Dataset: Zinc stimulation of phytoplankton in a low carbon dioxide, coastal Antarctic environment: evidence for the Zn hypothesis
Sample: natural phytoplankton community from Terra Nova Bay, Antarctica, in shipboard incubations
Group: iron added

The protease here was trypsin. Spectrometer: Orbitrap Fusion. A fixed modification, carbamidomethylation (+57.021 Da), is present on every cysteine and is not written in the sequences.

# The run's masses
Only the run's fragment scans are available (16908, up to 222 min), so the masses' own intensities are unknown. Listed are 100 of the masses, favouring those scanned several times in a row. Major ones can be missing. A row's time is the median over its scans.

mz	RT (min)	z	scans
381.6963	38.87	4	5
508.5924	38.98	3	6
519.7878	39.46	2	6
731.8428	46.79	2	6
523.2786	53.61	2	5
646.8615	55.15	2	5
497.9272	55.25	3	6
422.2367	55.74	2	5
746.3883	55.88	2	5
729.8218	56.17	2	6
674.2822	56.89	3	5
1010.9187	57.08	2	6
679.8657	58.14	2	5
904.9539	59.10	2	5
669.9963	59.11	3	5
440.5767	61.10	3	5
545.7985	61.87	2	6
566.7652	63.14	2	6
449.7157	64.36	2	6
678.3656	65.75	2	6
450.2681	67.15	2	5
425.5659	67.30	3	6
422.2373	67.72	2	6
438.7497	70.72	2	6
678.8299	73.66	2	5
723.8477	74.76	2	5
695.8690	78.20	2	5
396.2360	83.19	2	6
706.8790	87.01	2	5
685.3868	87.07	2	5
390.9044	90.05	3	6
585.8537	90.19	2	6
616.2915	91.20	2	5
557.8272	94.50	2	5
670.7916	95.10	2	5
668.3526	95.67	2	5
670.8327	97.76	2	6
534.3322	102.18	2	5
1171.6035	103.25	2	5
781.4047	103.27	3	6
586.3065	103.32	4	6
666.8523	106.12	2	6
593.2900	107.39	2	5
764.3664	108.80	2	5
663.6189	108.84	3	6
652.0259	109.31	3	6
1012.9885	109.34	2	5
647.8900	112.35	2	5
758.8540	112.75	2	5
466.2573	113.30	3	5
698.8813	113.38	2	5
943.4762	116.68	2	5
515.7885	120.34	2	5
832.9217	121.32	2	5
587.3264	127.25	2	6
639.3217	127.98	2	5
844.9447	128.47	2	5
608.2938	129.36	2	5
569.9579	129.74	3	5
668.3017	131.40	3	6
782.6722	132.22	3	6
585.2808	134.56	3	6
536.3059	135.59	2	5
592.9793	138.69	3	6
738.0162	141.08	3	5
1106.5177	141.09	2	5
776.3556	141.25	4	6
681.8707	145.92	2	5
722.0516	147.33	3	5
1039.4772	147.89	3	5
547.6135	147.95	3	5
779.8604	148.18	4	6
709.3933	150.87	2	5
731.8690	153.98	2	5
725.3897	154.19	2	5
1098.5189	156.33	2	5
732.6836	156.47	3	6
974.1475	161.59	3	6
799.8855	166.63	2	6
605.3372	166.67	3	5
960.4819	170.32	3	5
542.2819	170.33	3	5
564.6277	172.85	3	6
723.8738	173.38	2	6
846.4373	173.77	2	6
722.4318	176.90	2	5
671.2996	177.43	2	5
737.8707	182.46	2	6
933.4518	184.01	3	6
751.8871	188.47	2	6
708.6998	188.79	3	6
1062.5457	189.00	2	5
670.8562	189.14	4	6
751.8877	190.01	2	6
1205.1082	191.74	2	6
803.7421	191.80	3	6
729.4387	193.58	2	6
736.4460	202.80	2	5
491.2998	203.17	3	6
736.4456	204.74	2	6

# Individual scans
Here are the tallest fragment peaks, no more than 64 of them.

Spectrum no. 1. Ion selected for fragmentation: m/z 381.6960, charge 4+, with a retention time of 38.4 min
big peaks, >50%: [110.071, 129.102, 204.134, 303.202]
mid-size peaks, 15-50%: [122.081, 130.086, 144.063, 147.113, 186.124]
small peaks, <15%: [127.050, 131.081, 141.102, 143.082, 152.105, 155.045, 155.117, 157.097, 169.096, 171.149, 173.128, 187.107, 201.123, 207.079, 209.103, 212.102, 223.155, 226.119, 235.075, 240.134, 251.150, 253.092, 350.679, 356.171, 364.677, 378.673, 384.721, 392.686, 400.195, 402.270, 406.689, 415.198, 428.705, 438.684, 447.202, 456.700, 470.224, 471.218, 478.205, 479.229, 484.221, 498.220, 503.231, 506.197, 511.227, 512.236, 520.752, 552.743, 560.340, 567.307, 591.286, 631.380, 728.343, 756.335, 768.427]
Top candidate: M[+15.9949]SGVDHIHAGTVVGK (prob. 99%)
Peaks accounted for: 204.134 -> y2, 129.102 -> y1-H2O, 110.071 -> imm H, 303.202 -> y3, 147.113 -> y1, 130.086 -> y1-NH3, 186.124 -> y2-H2O, 253.092 -> internal DH, 187.107 -> y2-NH3, 402.270 -> y4, 378.673 -> b7++, 560.340 -> y6, 173.128 -> internal TV-CO, 251.150 -> internal HI, 631.380 -> y7, 506.197 -> b5, 223.155 -> internal HI-CO, 152.105 -> y3++, 235.075 -> b2, 207.079 -> a2, 567.307 -> y11++, 728.343 -> a7, 157.097 -> internal GV, 768.427 -> y8, 209.103 -> internal HA, 552.743 -> b11-H2O++, 384.721 -> y8++, 511.227 -> b10++, 447.202 -> b8++, 201.123 -> internal TV, 756.335 -> b7

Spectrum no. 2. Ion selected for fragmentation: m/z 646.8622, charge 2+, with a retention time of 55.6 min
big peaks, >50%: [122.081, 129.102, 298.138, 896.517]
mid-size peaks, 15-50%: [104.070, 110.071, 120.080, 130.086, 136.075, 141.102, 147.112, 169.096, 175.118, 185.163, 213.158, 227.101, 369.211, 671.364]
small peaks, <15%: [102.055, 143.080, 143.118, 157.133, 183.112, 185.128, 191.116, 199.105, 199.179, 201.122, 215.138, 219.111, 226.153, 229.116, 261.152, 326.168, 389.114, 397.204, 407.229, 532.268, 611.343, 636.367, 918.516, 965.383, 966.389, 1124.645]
Top candidate: APEVPKPELANK (prob. 99%)
Peaks accounted for: 298.138 -> b3, 129.102 -> y1-H2O, 896.517 -> y8, 169.096 -> b2, 147.112 -> y1, 671.364 -> y6, 141.102 -> a2, 130.086 -> y1-NH3, 369.211 -> a4, 397.204 -> b4, 102.055 -> imm E, 611.343 -> y11++, 326.168 -> internal PEV, 261.152 -> y2, 636.367 -> internal PKPELA

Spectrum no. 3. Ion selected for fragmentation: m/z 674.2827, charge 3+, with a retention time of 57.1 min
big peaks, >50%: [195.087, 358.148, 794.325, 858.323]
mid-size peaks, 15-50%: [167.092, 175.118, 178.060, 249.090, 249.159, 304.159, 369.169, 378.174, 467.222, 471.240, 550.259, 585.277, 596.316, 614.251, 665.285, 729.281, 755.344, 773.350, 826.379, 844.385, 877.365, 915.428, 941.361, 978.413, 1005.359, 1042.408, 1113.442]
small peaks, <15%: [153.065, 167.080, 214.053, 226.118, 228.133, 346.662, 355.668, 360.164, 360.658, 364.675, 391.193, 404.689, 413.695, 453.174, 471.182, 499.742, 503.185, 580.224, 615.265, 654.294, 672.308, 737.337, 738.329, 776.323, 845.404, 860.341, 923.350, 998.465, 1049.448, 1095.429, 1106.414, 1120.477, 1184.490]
Top candidate: GHYLNSTAATM[+15.9949]EDM[+15.9949]YER (prob. 99%)
Peaks accounted for: 195.087 -> b2, 358.148 -> b3, 858.323 -> y6, 794.325 -> y6-CH4SO, 729.281 -> y5, 941.361 -> y7-CH4SO, 550.259 -> y4-CH4SO, 175.118 -> y1, 665.285 -> y5-CH4SO, 1042.408 -> y8-CH4SO, 585.277 -> b5, 467.222 -> y3, 614.251 -> y4, 755.344 -> b7-H2O, 167.092 -> a2, 844.385 -> b8, 1005.359 -> y7, 915.428 -> b9, 826.379 -> b8-H2O, 471.240 -> b4, 304.159 -> y2, 773.350 -> b7, 378.174 -> b7-H2O++, 1113.442 -> y9-CH4SO, 249.090 -> internal TM[+15.9949], 672.308 -> b6, 413.695 -> b8-H2O++, 1106.414 -> y8, 503.185 -> y7++, 998.465 -> b10-H2O, 654.294 -> b6-H2O, 1184.490 -> y10-CH4SO, 391.193 -> internal YLN, 228.133 -> internal LN, 471.182 -> y7-CH4SO++, 580.224 -> y9-H2O++, 499.742 -> b10-H2O++

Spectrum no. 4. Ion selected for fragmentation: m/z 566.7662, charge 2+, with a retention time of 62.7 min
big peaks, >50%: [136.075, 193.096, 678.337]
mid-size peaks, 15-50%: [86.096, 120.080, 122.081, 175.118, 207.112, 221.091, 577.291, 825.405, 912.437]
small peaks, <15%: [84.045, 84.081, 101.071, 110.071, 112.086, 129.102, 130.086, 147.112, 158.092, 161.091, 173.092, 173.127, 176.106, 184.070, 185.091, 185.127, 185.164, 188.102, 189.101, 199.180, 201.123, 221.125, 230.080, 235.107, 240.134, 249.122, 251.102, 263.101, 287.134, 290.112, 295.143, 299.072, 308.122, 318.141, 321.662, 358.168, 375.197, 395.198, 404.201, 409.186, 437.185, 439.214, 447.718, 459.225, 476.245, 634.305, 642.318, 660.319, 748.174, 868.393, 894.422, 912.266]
Top candidate: GYSFTTTAER (prob. 99%)
Peaks accounted for: 193.096 -> a2, 136.075 -> imm Y, 678.337 -> y6, 221.091 -> b2, 912.437 -> y8, 577.291 -> y5, 207.112 -> internal SF-CO, 120.080 -> imm F, 825.405 -> y7, 175.118 -> y1, 476.245 -> y4, 290.112 -> b3-H2O, 308.122 -> b3, 235.107 -> internal SF, 447.718 -> y8-H2O++, 375.197 -> y3, 894.422 -> y8-H2O, 358.168 -> y3-NH3, 249.122 -> internal FT, 404.201 -> y7-H2O++, 84.045 -> imm E-H2O, 158.092 -> y1-NH3, 112.086 -> imm R-NH3, 173.092 -> internal TA, 221.125 -> internal FT-CO, 251.102 -> internal YS, 287.134 -> y2-NH3

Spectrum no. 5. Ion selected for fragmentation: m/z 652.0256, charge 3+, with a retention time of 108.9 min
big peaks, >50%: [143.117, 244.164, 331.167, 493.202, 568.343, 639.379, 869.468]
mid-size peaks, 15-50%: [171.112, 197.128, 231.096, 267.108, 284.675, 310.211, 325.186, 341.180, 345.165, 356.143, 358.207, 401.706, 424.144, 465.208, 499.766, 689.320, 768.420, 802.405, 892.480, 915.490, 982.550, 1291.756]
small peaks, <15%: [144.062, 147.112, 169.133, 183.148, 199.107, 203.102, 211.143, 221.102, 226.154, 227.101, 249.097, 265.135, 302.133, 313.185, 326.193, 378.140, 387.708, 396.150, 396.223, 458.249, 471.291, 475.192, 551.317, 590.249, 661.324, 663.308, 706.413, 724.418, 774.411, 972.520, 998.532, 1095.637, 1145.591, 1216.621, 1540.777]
Top candidate: VAPEEHPVLLTEAPLNPK (prob. 99%)
Peaks accounted for: 568.343 -> y5, 143.117 -> a2, 244.164 -> y2, 493.202 -> internal PEEH, 639.379 -> y6, 869.468 -> y8, 325.186 -> internal PLN, 171.112 -> b2, 689.320 -> internal PEEHPV, 1291.756 -> y12, 768.420 -> y7, 358.207 -> y3, 892.480 -> y16++, 356.143 -> internal PEE, 284.675 -> y5++, 341.180 -> y3-NH3, 310.211 -> internal PVL, 982.550 -> y9, 231.096 -> internal TE, 267.108 -> internal EH, 197.128 -> internal PV, 1095.637 -> y10, 169.133 -> internal PV-CO, 227.101 -> internal PE, 226.154 -> y2-H2O, 211.143 -> internal PL, 551.317 -> y5-NH3, 203.102 -> internal TE-CO, 396.223 -> internal APLN, 147.112 -> y1, 199.107 -> internal PE-CO, 183.148 -> internal PL-CO, 249.097 -> internal EH-H2O, 302.133 -> internal TEA, 972.520 -> b9, 471.291 -> y4, 396.150 -> internal EEH, 378.140 -> internal EEH-H2O, 663.308 -> b6

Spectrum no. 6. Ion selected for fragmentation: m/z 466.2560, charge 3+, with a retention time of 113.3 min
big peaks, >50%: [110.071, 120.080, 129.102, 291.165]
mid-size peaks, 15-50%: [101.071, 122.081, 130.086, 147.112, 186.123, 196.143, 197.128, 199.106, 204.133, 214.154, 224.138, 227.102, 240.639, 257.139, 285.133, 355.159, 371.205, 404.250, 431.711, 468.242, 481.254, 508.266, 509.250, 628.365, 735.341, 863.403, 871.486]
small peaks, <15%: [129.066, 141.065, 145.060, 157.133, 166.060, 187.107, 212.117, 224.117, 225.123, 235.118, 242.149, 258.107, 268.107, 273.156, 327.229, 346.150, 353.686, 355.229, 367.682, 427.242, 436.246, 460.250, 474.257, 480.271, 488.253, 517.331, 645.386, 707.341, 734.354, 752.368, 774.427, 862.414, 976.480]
Top candidate: QLFHPEQLISGK (prob. 99%)
Peaks accounted for: 291.165 -> y3, 110.071 -> imm H, 120.080 -> imm F, 129.102 -> y1-H2O, 285.133 -> internal FH, 204.133 -> y2, 147.112 -> y1, 130.086 -> y1-NH3, 224.138 -> b2-H2O, 355.159 -> internal PEQ, 101.071 -> a1, 404.250 -> y4, 509.250 -> b4-NH3, 371.205 -> b3-H2O, 227.102 -> internal PE, 863.403 -> b7-NH3, 257.139 -> internal FH-CO, 431.711 -> b7-H2O++, 508.266 -> b4-H2O, 871.486 -> y8, 735.341 -> b6-NH3, 214.154 -> a2, 468.242 -> internal PEQL, 628.365 -> y6-NH3, 186.123 -> y2-H2O, 199.106 -> internal PE-CO, 517.331 -> y5, 436.246 -> y8++, 367.682 -> b6-H2O++, 774.427 -> y7, 460.250 -> precursor-H2O+++, 242.149 -> b2, 752.368 -> b6, 235.118 -> internal HP, 645.386 -> y6, 862.414 -> b7-H2O, 225.123 -> b2-NH3, 187.107 -> y2-NH3, 488.253 -> b8-H2O++, 145.060 -> internal SG, 734.354 -> b6-H2O, 258.107 -> internal EQ, 273.156 -> y3-H2O, 976.480 -> b8-NH3, 427.242 -> y8-H2O++

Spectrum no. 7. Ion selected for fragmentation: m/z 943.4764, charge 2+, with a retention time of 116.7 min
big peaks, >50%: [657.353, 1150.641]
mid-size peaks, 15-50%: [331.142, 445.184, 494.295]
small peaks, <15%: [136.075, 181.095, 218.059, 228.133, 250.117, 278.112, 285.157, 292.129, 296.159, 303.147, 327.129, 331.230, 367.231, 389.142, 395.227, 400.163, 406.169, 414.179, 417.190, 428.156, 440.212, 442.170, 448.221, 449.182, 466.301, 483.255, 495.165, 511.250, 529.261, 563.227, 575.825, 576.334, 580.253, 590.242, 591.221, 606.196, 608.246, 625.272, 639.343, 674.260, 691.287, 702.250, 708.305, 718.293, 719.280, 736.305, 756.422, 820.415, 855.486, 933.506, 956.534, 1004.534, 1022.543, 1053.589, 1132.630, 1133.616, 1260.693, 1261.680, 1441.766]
Top candidate: CGINYQPPTVVPGGDLAK (prob. 99%)
Peaks accounted for: 1150.641 -> y12, 657.353 -> y7, 331.142 -> b3, 494.295 -> internal PPTVV, 445.184 -> b4, 218.059 -> b2, 756.422 -> y8, 719.280 -> b6-NH3, 608.246 -> b5, 1053.589 -> y11, 591.221 -> b5-NH3, 1261.680 -> y13-NH3, 395.227 -> internal PPTV, 303.147 -> a3, 575.825 -> y12++, 736.305 -> b6, 406.169 -> internal NYQ, 278.112 -> internal NY, 327.129 -> internal PGGD, 428.156 -> b4-NH3, 511.250 -> internal PGGDLA, 250.117 -> internal NY-CO, 1132.630 -> y12-H2O, 580.253 -> a5, 639.343 -> y7-H2O, 440.212 -> internal PGGDL, 1260.693 -> y13-H2O, 718.293 -> b6-H2O, 228.133 -> internal IN, 285.157 -> internal GIN, 708.305 -> a6, 136.075 -> imm Y, 956.534 -> y10, 331.230 -> y3, 855.486 -> y9, 1441.766 -> y14, 1133.616 -> y12-NH3, 292.129 -> internal YQ, 590.242 -> b5-H2O, 417.190 -> a4, 296.159 -> internal PPT

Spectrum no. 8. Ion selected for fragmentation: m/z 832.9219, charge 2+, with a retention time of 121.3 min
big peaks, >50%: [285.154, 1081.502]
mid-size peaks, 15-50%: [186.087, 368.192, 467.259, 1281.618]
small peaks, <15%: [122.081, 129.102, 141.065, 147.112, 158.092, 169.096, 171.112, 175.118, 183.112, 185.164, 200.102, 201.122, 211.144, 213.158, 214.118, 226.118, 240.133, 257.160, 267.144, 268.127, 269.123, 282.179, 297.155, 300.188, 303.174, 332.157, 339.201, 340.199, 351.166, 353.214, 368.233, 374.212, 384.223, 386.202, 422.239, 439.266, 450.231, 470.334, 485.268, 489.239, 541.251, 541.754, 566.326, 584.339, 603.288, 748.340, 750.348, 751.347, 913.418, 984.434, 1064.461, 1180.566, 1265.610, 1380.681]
Top candidate: NAVVTVPAYFNDAQR (prob. 99%)
Peaks accounted for: 1081.502 -> y9, 285.154 -> b3, 467.259 -> b5-H2O, 186.087 -> b2, 1281.618 -> y11, 374.212 -> y3, 1380.681 -> y12, 257.160 -> a3, 384.223 -> b4, 1180.566 -> y10, 158.092 -> a2, 282.179 -> internal VVT-H2O, 566.326 -> b6-H2O, 175.118 -> y1, 1064.461 -> y9-NH3, 485.268 -> b5, 268.127 -> b3-NH3, 489.239 -> y4, 913.418 -> y7, 183.112 -> internal VT-H2O, 201.122 -> internal VT, 332.157 -> internal PAY, 200.102 -> internal AQ, 267.144 -> b3-H2O, 169.096 -> internal PA, 750.348 -> y6, 303.174 -> y2, 603.288 -> y5, 541.754 -> y9++ isotope, 541.251 -> y9++, 171.112 -> internal AV, 584.339 -> b6, 300.188 -> internal VVT

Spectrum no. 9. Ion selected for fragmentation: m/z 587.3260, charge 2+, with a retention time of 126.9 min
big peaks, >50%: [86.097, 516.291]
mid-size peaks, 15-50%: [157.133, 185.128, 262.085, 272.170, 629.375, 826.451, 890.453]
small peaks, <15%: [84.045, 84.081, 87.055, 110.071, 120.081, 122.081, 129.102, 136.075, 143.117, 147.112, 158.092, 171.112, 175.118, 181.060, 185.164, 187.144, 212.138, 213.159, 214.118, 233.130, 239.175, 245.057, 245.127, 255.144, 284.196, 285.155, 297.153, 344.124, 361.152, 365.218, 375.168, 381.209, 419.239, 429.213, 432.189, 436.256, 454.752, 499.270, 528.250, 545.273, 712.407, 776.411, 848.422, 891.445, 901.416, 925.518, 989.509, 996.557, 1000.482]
Top candidate: LAVNM[+15.9949]IPFPR (prob. 99%)
Peaks accounted for: 516.291 -> y4, 86.097 -> imm L/I, 185.128 -> b2, 157.133 -> a2, 629.375 -> y5, 826.451 -> y7-CH4SO, 890.453 -> y7, 272.170 -> y2, 262.085 -> internal NM[+15.9949], 925.518 -> y8-CH4SO, 255.144 -> y2-NH3, 361.152 -> internal VNM[+15.9949], 712.407 -> y6-CH4SO, 776.411 -> y6, 214.118 -> internal VN, 143.117 -> internal AV-CO, 175.118 -> y1, 419.239 -> y3, 120.081 -> imm F, 375.168 -> internal NM[+15.9949]I, 171.112 -> internal AV, 432.189 -> internal AVNM[+15.9949], 499.270 -> y4-NH3, 545.273 -> b5, 284.196 -> b3, 996.557 -> y9-CH4SO, 245.127 -> internal PF, 285.155 -> internal AVN, 528.250 -> b5-NH3, 381.209 -> b4-NH3, 158.092 -> y1-NH3, 87.055 -> imm N

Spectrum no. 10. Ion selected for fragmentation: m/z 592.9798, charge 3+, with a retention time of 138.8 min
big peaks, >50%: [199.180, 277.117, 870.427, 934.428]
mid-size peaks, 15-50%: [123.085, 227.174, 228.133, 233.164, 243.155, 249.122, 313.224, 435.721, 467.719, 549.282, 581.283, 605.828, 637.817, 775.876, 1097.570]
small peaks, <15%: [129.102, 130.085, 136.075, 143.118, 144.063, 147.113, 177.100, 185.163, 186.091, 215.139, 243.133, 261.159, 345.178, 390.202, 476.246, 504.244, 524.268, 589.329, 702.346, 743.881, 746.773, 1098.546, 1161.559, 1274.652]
Top candidate: LLFELGGIPEREM[+15.9949]EK (prob. 99%)
Peaks accounted for: 199.180 -> a2, 934.428 -> y7, 870.427 -> y7-CH4SO, 277.117 -> internal FE, 227.174 -> b2, 637.817 -> y11++, 249.122 -> internal FE-CO, 581.283 -> y10++, 467.719 -> y7++, 775.876 -> y13++, 228.133 -> internal LGG, 233.164 -> internal LF-CO, 605.828 -> y11-CH4SO++, 549.282 -> y10-CH4SO++, 435.721 -> y7-CH4SO++, 1161.559 -> y10, 702.346 -> y12++, 390.202 -> internal LFE, 743.881 -> y13-CH4SO++, 129.102 -> y1-H2O, 215.139 -> internal EL-CO, 243.133 -> internal EL, 1274.652 -> y11, 524.268 -> y8++, 261.159 -> internal LF, 147.113 -> y1, 130.085 -> y1-NH3

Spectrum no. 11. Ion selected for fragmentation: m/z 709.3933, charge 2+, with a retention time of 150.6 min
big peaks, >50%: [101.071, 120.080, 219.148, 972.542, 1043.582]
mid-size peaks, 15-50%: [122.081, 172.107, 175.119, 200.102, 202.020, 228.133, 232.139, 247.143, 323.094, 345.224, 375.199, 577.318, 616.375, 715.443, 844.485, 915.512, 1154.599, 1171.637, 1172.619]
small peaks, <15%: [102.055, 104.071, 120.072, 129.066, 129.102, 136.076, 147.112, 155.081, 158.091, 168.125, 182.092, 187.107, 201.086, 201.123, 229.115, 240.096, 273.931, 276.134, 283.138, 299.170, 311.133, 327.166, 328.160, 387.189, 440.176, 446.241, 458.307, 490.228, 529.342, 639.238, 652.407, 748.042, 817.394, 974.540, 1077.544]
Top candidate: FVQAGAEVSALLGR (prob. 99%)
Peaks accounted for: 120.080 -> imm F, 219.148 -> a2, 972.542 -> y10, 1043.582 -> y11, 101.071 -> imm Q, 577.318 -> y12-H2O++, 616.375 -> y6, 715.443 -> y7, 375.199 -> b3, 844.485 -> y8, 247.143 -> b2, 1171.637 -> y12, 200.102 -> internal QA, 175.119 -> y1, 915.512 -> y9, 1154.599 -> y12-NH3, 228.133 -> internal VQ, 232.139 -> y2, 172.107 -> internal QA-CO, 345.224 -> y3, 529.342 -> y5, 458.307 -> y4, 129.066 -> internal AG, 201.123 -> internal EV-CO, 446.241 -> b4, 102.055 -> imm E, 187.107 -> internal VS, 387.189 -> internal AEVS, 229.115 -> internal EV, 201.086 -> internal AE, 299.170 -> internal VQA, 158.091 -> y1-NH3, 328.160 -> internal QAGA

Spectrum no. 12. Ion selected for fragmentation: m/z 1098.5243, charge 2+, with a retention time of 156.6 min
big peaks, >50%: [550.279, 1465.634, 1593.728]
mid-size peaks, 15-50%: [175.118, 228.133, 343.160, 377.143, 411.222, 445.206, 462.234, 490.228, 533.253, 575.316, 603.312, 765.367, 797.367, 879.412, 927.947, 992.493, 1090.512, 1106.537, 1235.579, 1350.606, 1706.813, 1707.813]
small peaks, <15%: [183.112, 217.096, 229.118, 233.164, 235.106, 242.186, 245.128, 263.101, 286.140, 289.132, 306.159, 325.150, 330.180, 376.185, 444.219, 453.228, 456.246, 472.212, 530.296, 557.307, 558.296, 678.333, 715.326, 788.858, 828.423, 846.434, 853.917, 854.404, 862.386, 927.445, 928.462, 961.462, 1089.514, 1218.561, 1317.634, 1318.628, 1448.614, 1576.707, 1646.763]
Top candidate: GGLDFLKDDENINSQPFMR (prob. 99%)
Peaks accounted for: 1465.634 -> y12, 550.279 -> y4, 1593.728 -> y13, 343.160 -> b4, 490.228 -> b5, 879.412 -> y7, 1350.606 -> y11, 1235.579 -> y10, 462.234 -> a5, 1090.512 -> b10, 1106.537 -> y9, 765.367 -> y6, 797.367 -> y13++, 1707.813 -> y14 isotope, 175.118 -> y1, 1706.813 -> y14, 603.312 -> b6, 228.133 -> b3, 575.316 -> a6, 992.493 -> y8, 533.253 -> y4-NH3, 927.947 -> y15++ isotope, 846.434 -> b8, 1089.514 -> precursor-H2O++, 678.333 -> y5, 263.101 -> internal DF, 961.462 -> b9, 1576.707 -> y13-NH3, 927.445 -> y15++, 1448.614 -> y12-NH3, 376.185 -> internal LDF, 306.159 -> y2, 853.917 -> y14++, 242.186 -> internal LK, 828.423 -> b8-H2O, 1646.763 -> b15, 229.118 -> internal LD, 862.386 -> y7-NH3, 1318.628 -> b12 isotope, 325.150 -> b4-H2O, 1317.634 -> b12, 235.106 -> internal DF-CO, 286.140 -> internal GLD, 245.128 -> internal PF, 453.228 -> y3, 1218.561 -> y10-NH3, 289.132 -> y2-NH3, 788.858 -> y13-NH3++

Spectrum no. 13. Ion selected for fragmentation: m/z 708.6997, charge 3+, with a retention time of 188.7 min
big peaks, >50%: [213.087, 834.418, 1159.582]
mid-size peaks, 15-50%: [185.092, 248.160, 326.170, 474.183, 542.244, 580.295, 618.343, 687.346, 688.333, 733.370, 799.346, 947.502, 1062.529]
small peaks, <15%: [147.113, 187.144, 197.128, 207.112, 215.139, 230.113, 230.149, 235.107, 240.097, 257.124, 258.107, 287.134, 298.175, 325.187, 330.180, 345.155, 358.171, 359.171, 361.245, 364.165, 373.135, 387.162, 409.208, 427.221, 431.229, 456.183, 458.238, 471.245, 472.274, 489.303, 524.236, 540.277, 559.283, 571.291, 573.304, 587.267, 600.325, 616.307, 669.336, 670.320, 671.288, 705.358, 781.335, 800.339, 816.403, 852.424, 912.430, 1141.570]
Top candidate: LTQGAFSFLPDLTDEQITK (prob. 99%)
Peaks accounted for: 1159.582 -> y10, 213.087 -> internal PD, 834.418 -> y7, 580.295 -> y10++, 947.502 -> y8, 1062.529 -> y9, 733.370 -> y6, 618.343 -> y5, 248.160 -> y2, 687.346 -> b7-H2O, 326.170 -> b3-NH3, 185.092 -> internal PD-CO, 542.244 -> internal PDLTD, 688.333 -> b7-NH3, 474.183 -> internal TDEQ, 489.303 -> y4, 361.245 -> y3, 373.135 -> internal DEQ, 852.424 -> b8, 1141.570 -> y10-H2O, 215.139 -> b2, 257.124 -> internal QGA, 427.221 -> internal PDLT, 187.144 -> a2, 147.113 -> y1, 816.403 -> y7-H2O, 472.274 -> y4-NH3, 325.187 -> b3-H2O, 235.107 -> internal FS, 571.291 -> y10-H2O++, 671.288 -> internal PDLTDE, 705.358 -> b7, 358.171 -> internal TQGA, 230.113 -> internal TQ, 258.107 -> internal EQ, 240.097 -> internal EQ-H2O, 197.128 -> b2-H2O, 207.112 -> internal FS-CO, 287.134 -> internal TQG, 230.149 -> y2-H2O

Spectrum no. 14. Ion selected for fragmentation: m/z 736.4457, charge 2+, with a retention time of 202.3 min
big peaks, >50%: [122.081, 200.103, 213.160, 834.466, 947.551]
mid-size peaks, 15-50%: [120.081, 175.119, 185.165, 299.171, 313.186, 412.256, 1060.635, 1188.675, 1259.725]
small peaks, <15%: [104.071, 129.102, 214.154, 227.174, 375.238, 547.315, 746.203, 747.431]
Top candidate: LVAQIISSLTASLR (prob. 85%) or LVAQIISSITASLR (prob. 15%)
These differ only by I and L, which have the same mass.
Peaks accounted for (first sequence): 947.551 -> y9, 213.160 -> b2, 834.466 -> y8, 200.103 -> internal AQ, 185.165 -> a2, 1060.635 -> y10, 412.256 -> b4, 313.186 -> internal AQI, 299.171 -> internal VAQ, 175.119 -> y1, 1259.725 -> y12, 547.315 -> y5, 747.431 -> y7, 227.174 -> internal II, 375.238 -> y3

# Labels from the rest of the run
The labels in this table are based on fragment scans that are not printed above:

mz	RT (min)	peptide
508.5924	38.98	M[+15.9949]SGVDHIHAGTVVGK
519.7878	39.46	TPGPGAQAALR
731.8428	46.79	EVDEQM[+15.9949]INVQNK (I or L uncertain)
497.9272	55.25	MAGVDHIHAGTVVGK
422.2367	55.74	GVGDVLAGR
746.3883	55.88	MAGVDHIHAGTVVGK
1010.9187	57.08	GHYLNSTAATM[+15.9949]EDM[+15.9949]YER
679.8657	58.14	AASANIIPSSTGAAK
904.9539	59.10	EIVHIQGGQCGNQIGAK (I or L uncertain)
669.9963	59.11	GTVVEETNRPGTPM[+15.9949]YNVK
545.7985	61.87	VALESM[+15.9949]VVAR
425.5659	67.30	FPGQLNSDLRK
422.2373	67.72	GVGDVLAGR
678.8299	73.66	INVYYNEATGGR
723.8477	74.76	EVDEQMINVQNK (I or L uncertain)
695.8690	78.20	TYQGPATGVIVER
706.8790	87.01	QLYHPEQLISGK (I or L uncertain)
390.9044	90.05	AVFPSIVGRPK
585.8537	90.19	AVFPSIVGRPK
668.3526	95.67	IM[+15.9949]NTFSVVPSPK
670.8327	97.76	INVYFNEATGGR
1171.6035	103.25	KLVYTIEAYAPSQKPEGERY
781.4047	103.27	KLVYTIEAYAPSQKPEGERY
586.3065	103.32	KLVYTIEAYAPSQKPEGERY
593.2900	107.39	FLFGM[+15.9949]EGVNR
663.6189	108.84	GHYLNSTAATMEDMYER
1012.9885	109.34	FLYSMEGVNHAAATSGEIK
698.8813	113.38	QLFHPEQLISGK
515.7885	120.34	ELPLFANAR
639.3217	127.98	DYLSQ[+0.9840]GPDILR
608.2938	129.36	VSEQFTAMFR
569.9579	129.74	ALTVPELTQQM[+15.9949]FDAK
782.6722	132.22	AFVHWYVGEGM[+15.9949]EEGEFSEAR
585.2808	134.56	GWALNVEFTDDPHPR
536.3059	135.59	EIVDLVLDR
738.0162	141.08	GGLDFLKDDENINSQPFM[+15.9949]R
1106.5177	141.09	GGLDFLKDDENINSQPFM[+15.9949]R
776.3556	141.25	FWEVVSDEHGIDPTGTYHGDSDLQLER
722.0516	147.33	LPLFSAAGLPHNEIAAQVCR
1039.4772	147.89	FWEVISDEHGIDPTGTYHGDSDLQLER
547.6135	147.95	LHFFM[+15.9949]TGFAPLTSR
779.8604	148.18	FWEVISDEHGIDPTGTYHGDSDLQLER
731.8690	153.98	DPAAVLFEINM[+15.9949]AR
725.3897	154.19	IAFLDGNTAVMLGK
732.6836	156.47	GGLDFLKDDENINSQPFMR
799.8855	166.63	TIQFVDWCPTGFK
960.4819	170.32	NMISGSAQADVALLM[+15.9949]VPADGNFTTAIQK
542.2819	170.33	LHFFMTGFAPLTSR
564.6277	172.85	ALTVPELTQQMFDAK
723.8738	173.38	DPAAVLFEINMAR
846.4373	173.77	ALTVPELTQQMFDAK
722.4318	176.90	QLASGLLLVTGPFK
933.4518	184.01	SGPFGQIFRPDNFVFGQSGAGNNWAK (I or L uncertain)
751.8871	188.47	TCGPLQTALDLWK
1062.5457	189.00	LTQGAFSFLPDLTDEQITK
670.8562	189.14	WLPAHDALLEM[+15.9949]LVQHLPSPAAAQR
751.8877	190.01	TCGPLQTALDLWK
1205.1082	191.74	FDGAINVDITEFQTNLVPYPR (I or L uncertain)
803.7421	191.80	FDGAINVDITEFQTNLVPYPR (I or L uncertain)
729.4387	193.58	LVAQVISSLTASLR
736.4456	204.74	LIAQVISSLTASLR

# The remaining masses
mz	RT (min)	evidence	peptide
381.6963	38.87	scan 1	M[+15.9949]SGVDHIHAGTVVGK
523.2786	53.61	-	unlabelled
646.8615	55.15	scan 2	APEVPKPELANK
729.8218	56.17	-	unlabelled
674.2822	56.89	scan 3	GHYLNSTAATM[+15.9949]EDM[+15.9949]YER
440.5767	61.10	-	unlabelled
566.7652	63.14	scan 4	GYSFTTTAER
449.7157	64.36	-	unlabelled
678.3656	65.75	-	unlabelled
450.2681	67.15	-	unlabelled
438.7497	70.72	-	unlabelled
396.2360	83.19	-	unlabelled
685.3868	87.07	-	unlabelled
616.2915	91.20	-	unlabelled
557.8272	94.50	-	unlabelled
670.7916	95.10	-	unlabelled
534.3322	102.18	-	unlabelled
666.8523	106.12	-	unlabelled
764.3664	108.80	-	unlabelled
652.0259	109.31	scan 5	VAPEEHPVLLTEAPLNPK
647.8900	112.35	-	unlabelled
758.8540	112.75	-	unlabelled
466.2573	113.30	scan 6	QLFHPEQLISGK
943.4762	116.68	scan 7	CGINYQPPTVVPGGDLAK
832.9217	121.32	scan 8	NAVVTVPAYFNDAQR
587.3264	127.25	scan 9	LAVNM[+15.9949]IPFPR
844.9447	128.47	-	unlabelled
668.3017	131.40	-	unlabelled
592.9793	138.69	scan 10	LLFELGGIPEREM[+15.9949]EK
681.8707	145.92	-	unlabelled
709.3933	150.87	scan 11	FVQAGAEVSALLGR
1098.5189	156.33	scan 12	GGLDFLKDDENINSQPFMR
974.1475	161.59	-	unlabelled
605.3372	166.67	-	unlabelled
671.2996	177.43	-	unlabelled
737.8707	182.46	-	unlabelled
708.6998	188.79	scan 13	LTQGAFSFLPDLTDEQITK
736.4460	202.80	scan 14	LVAQIISSLTASLR
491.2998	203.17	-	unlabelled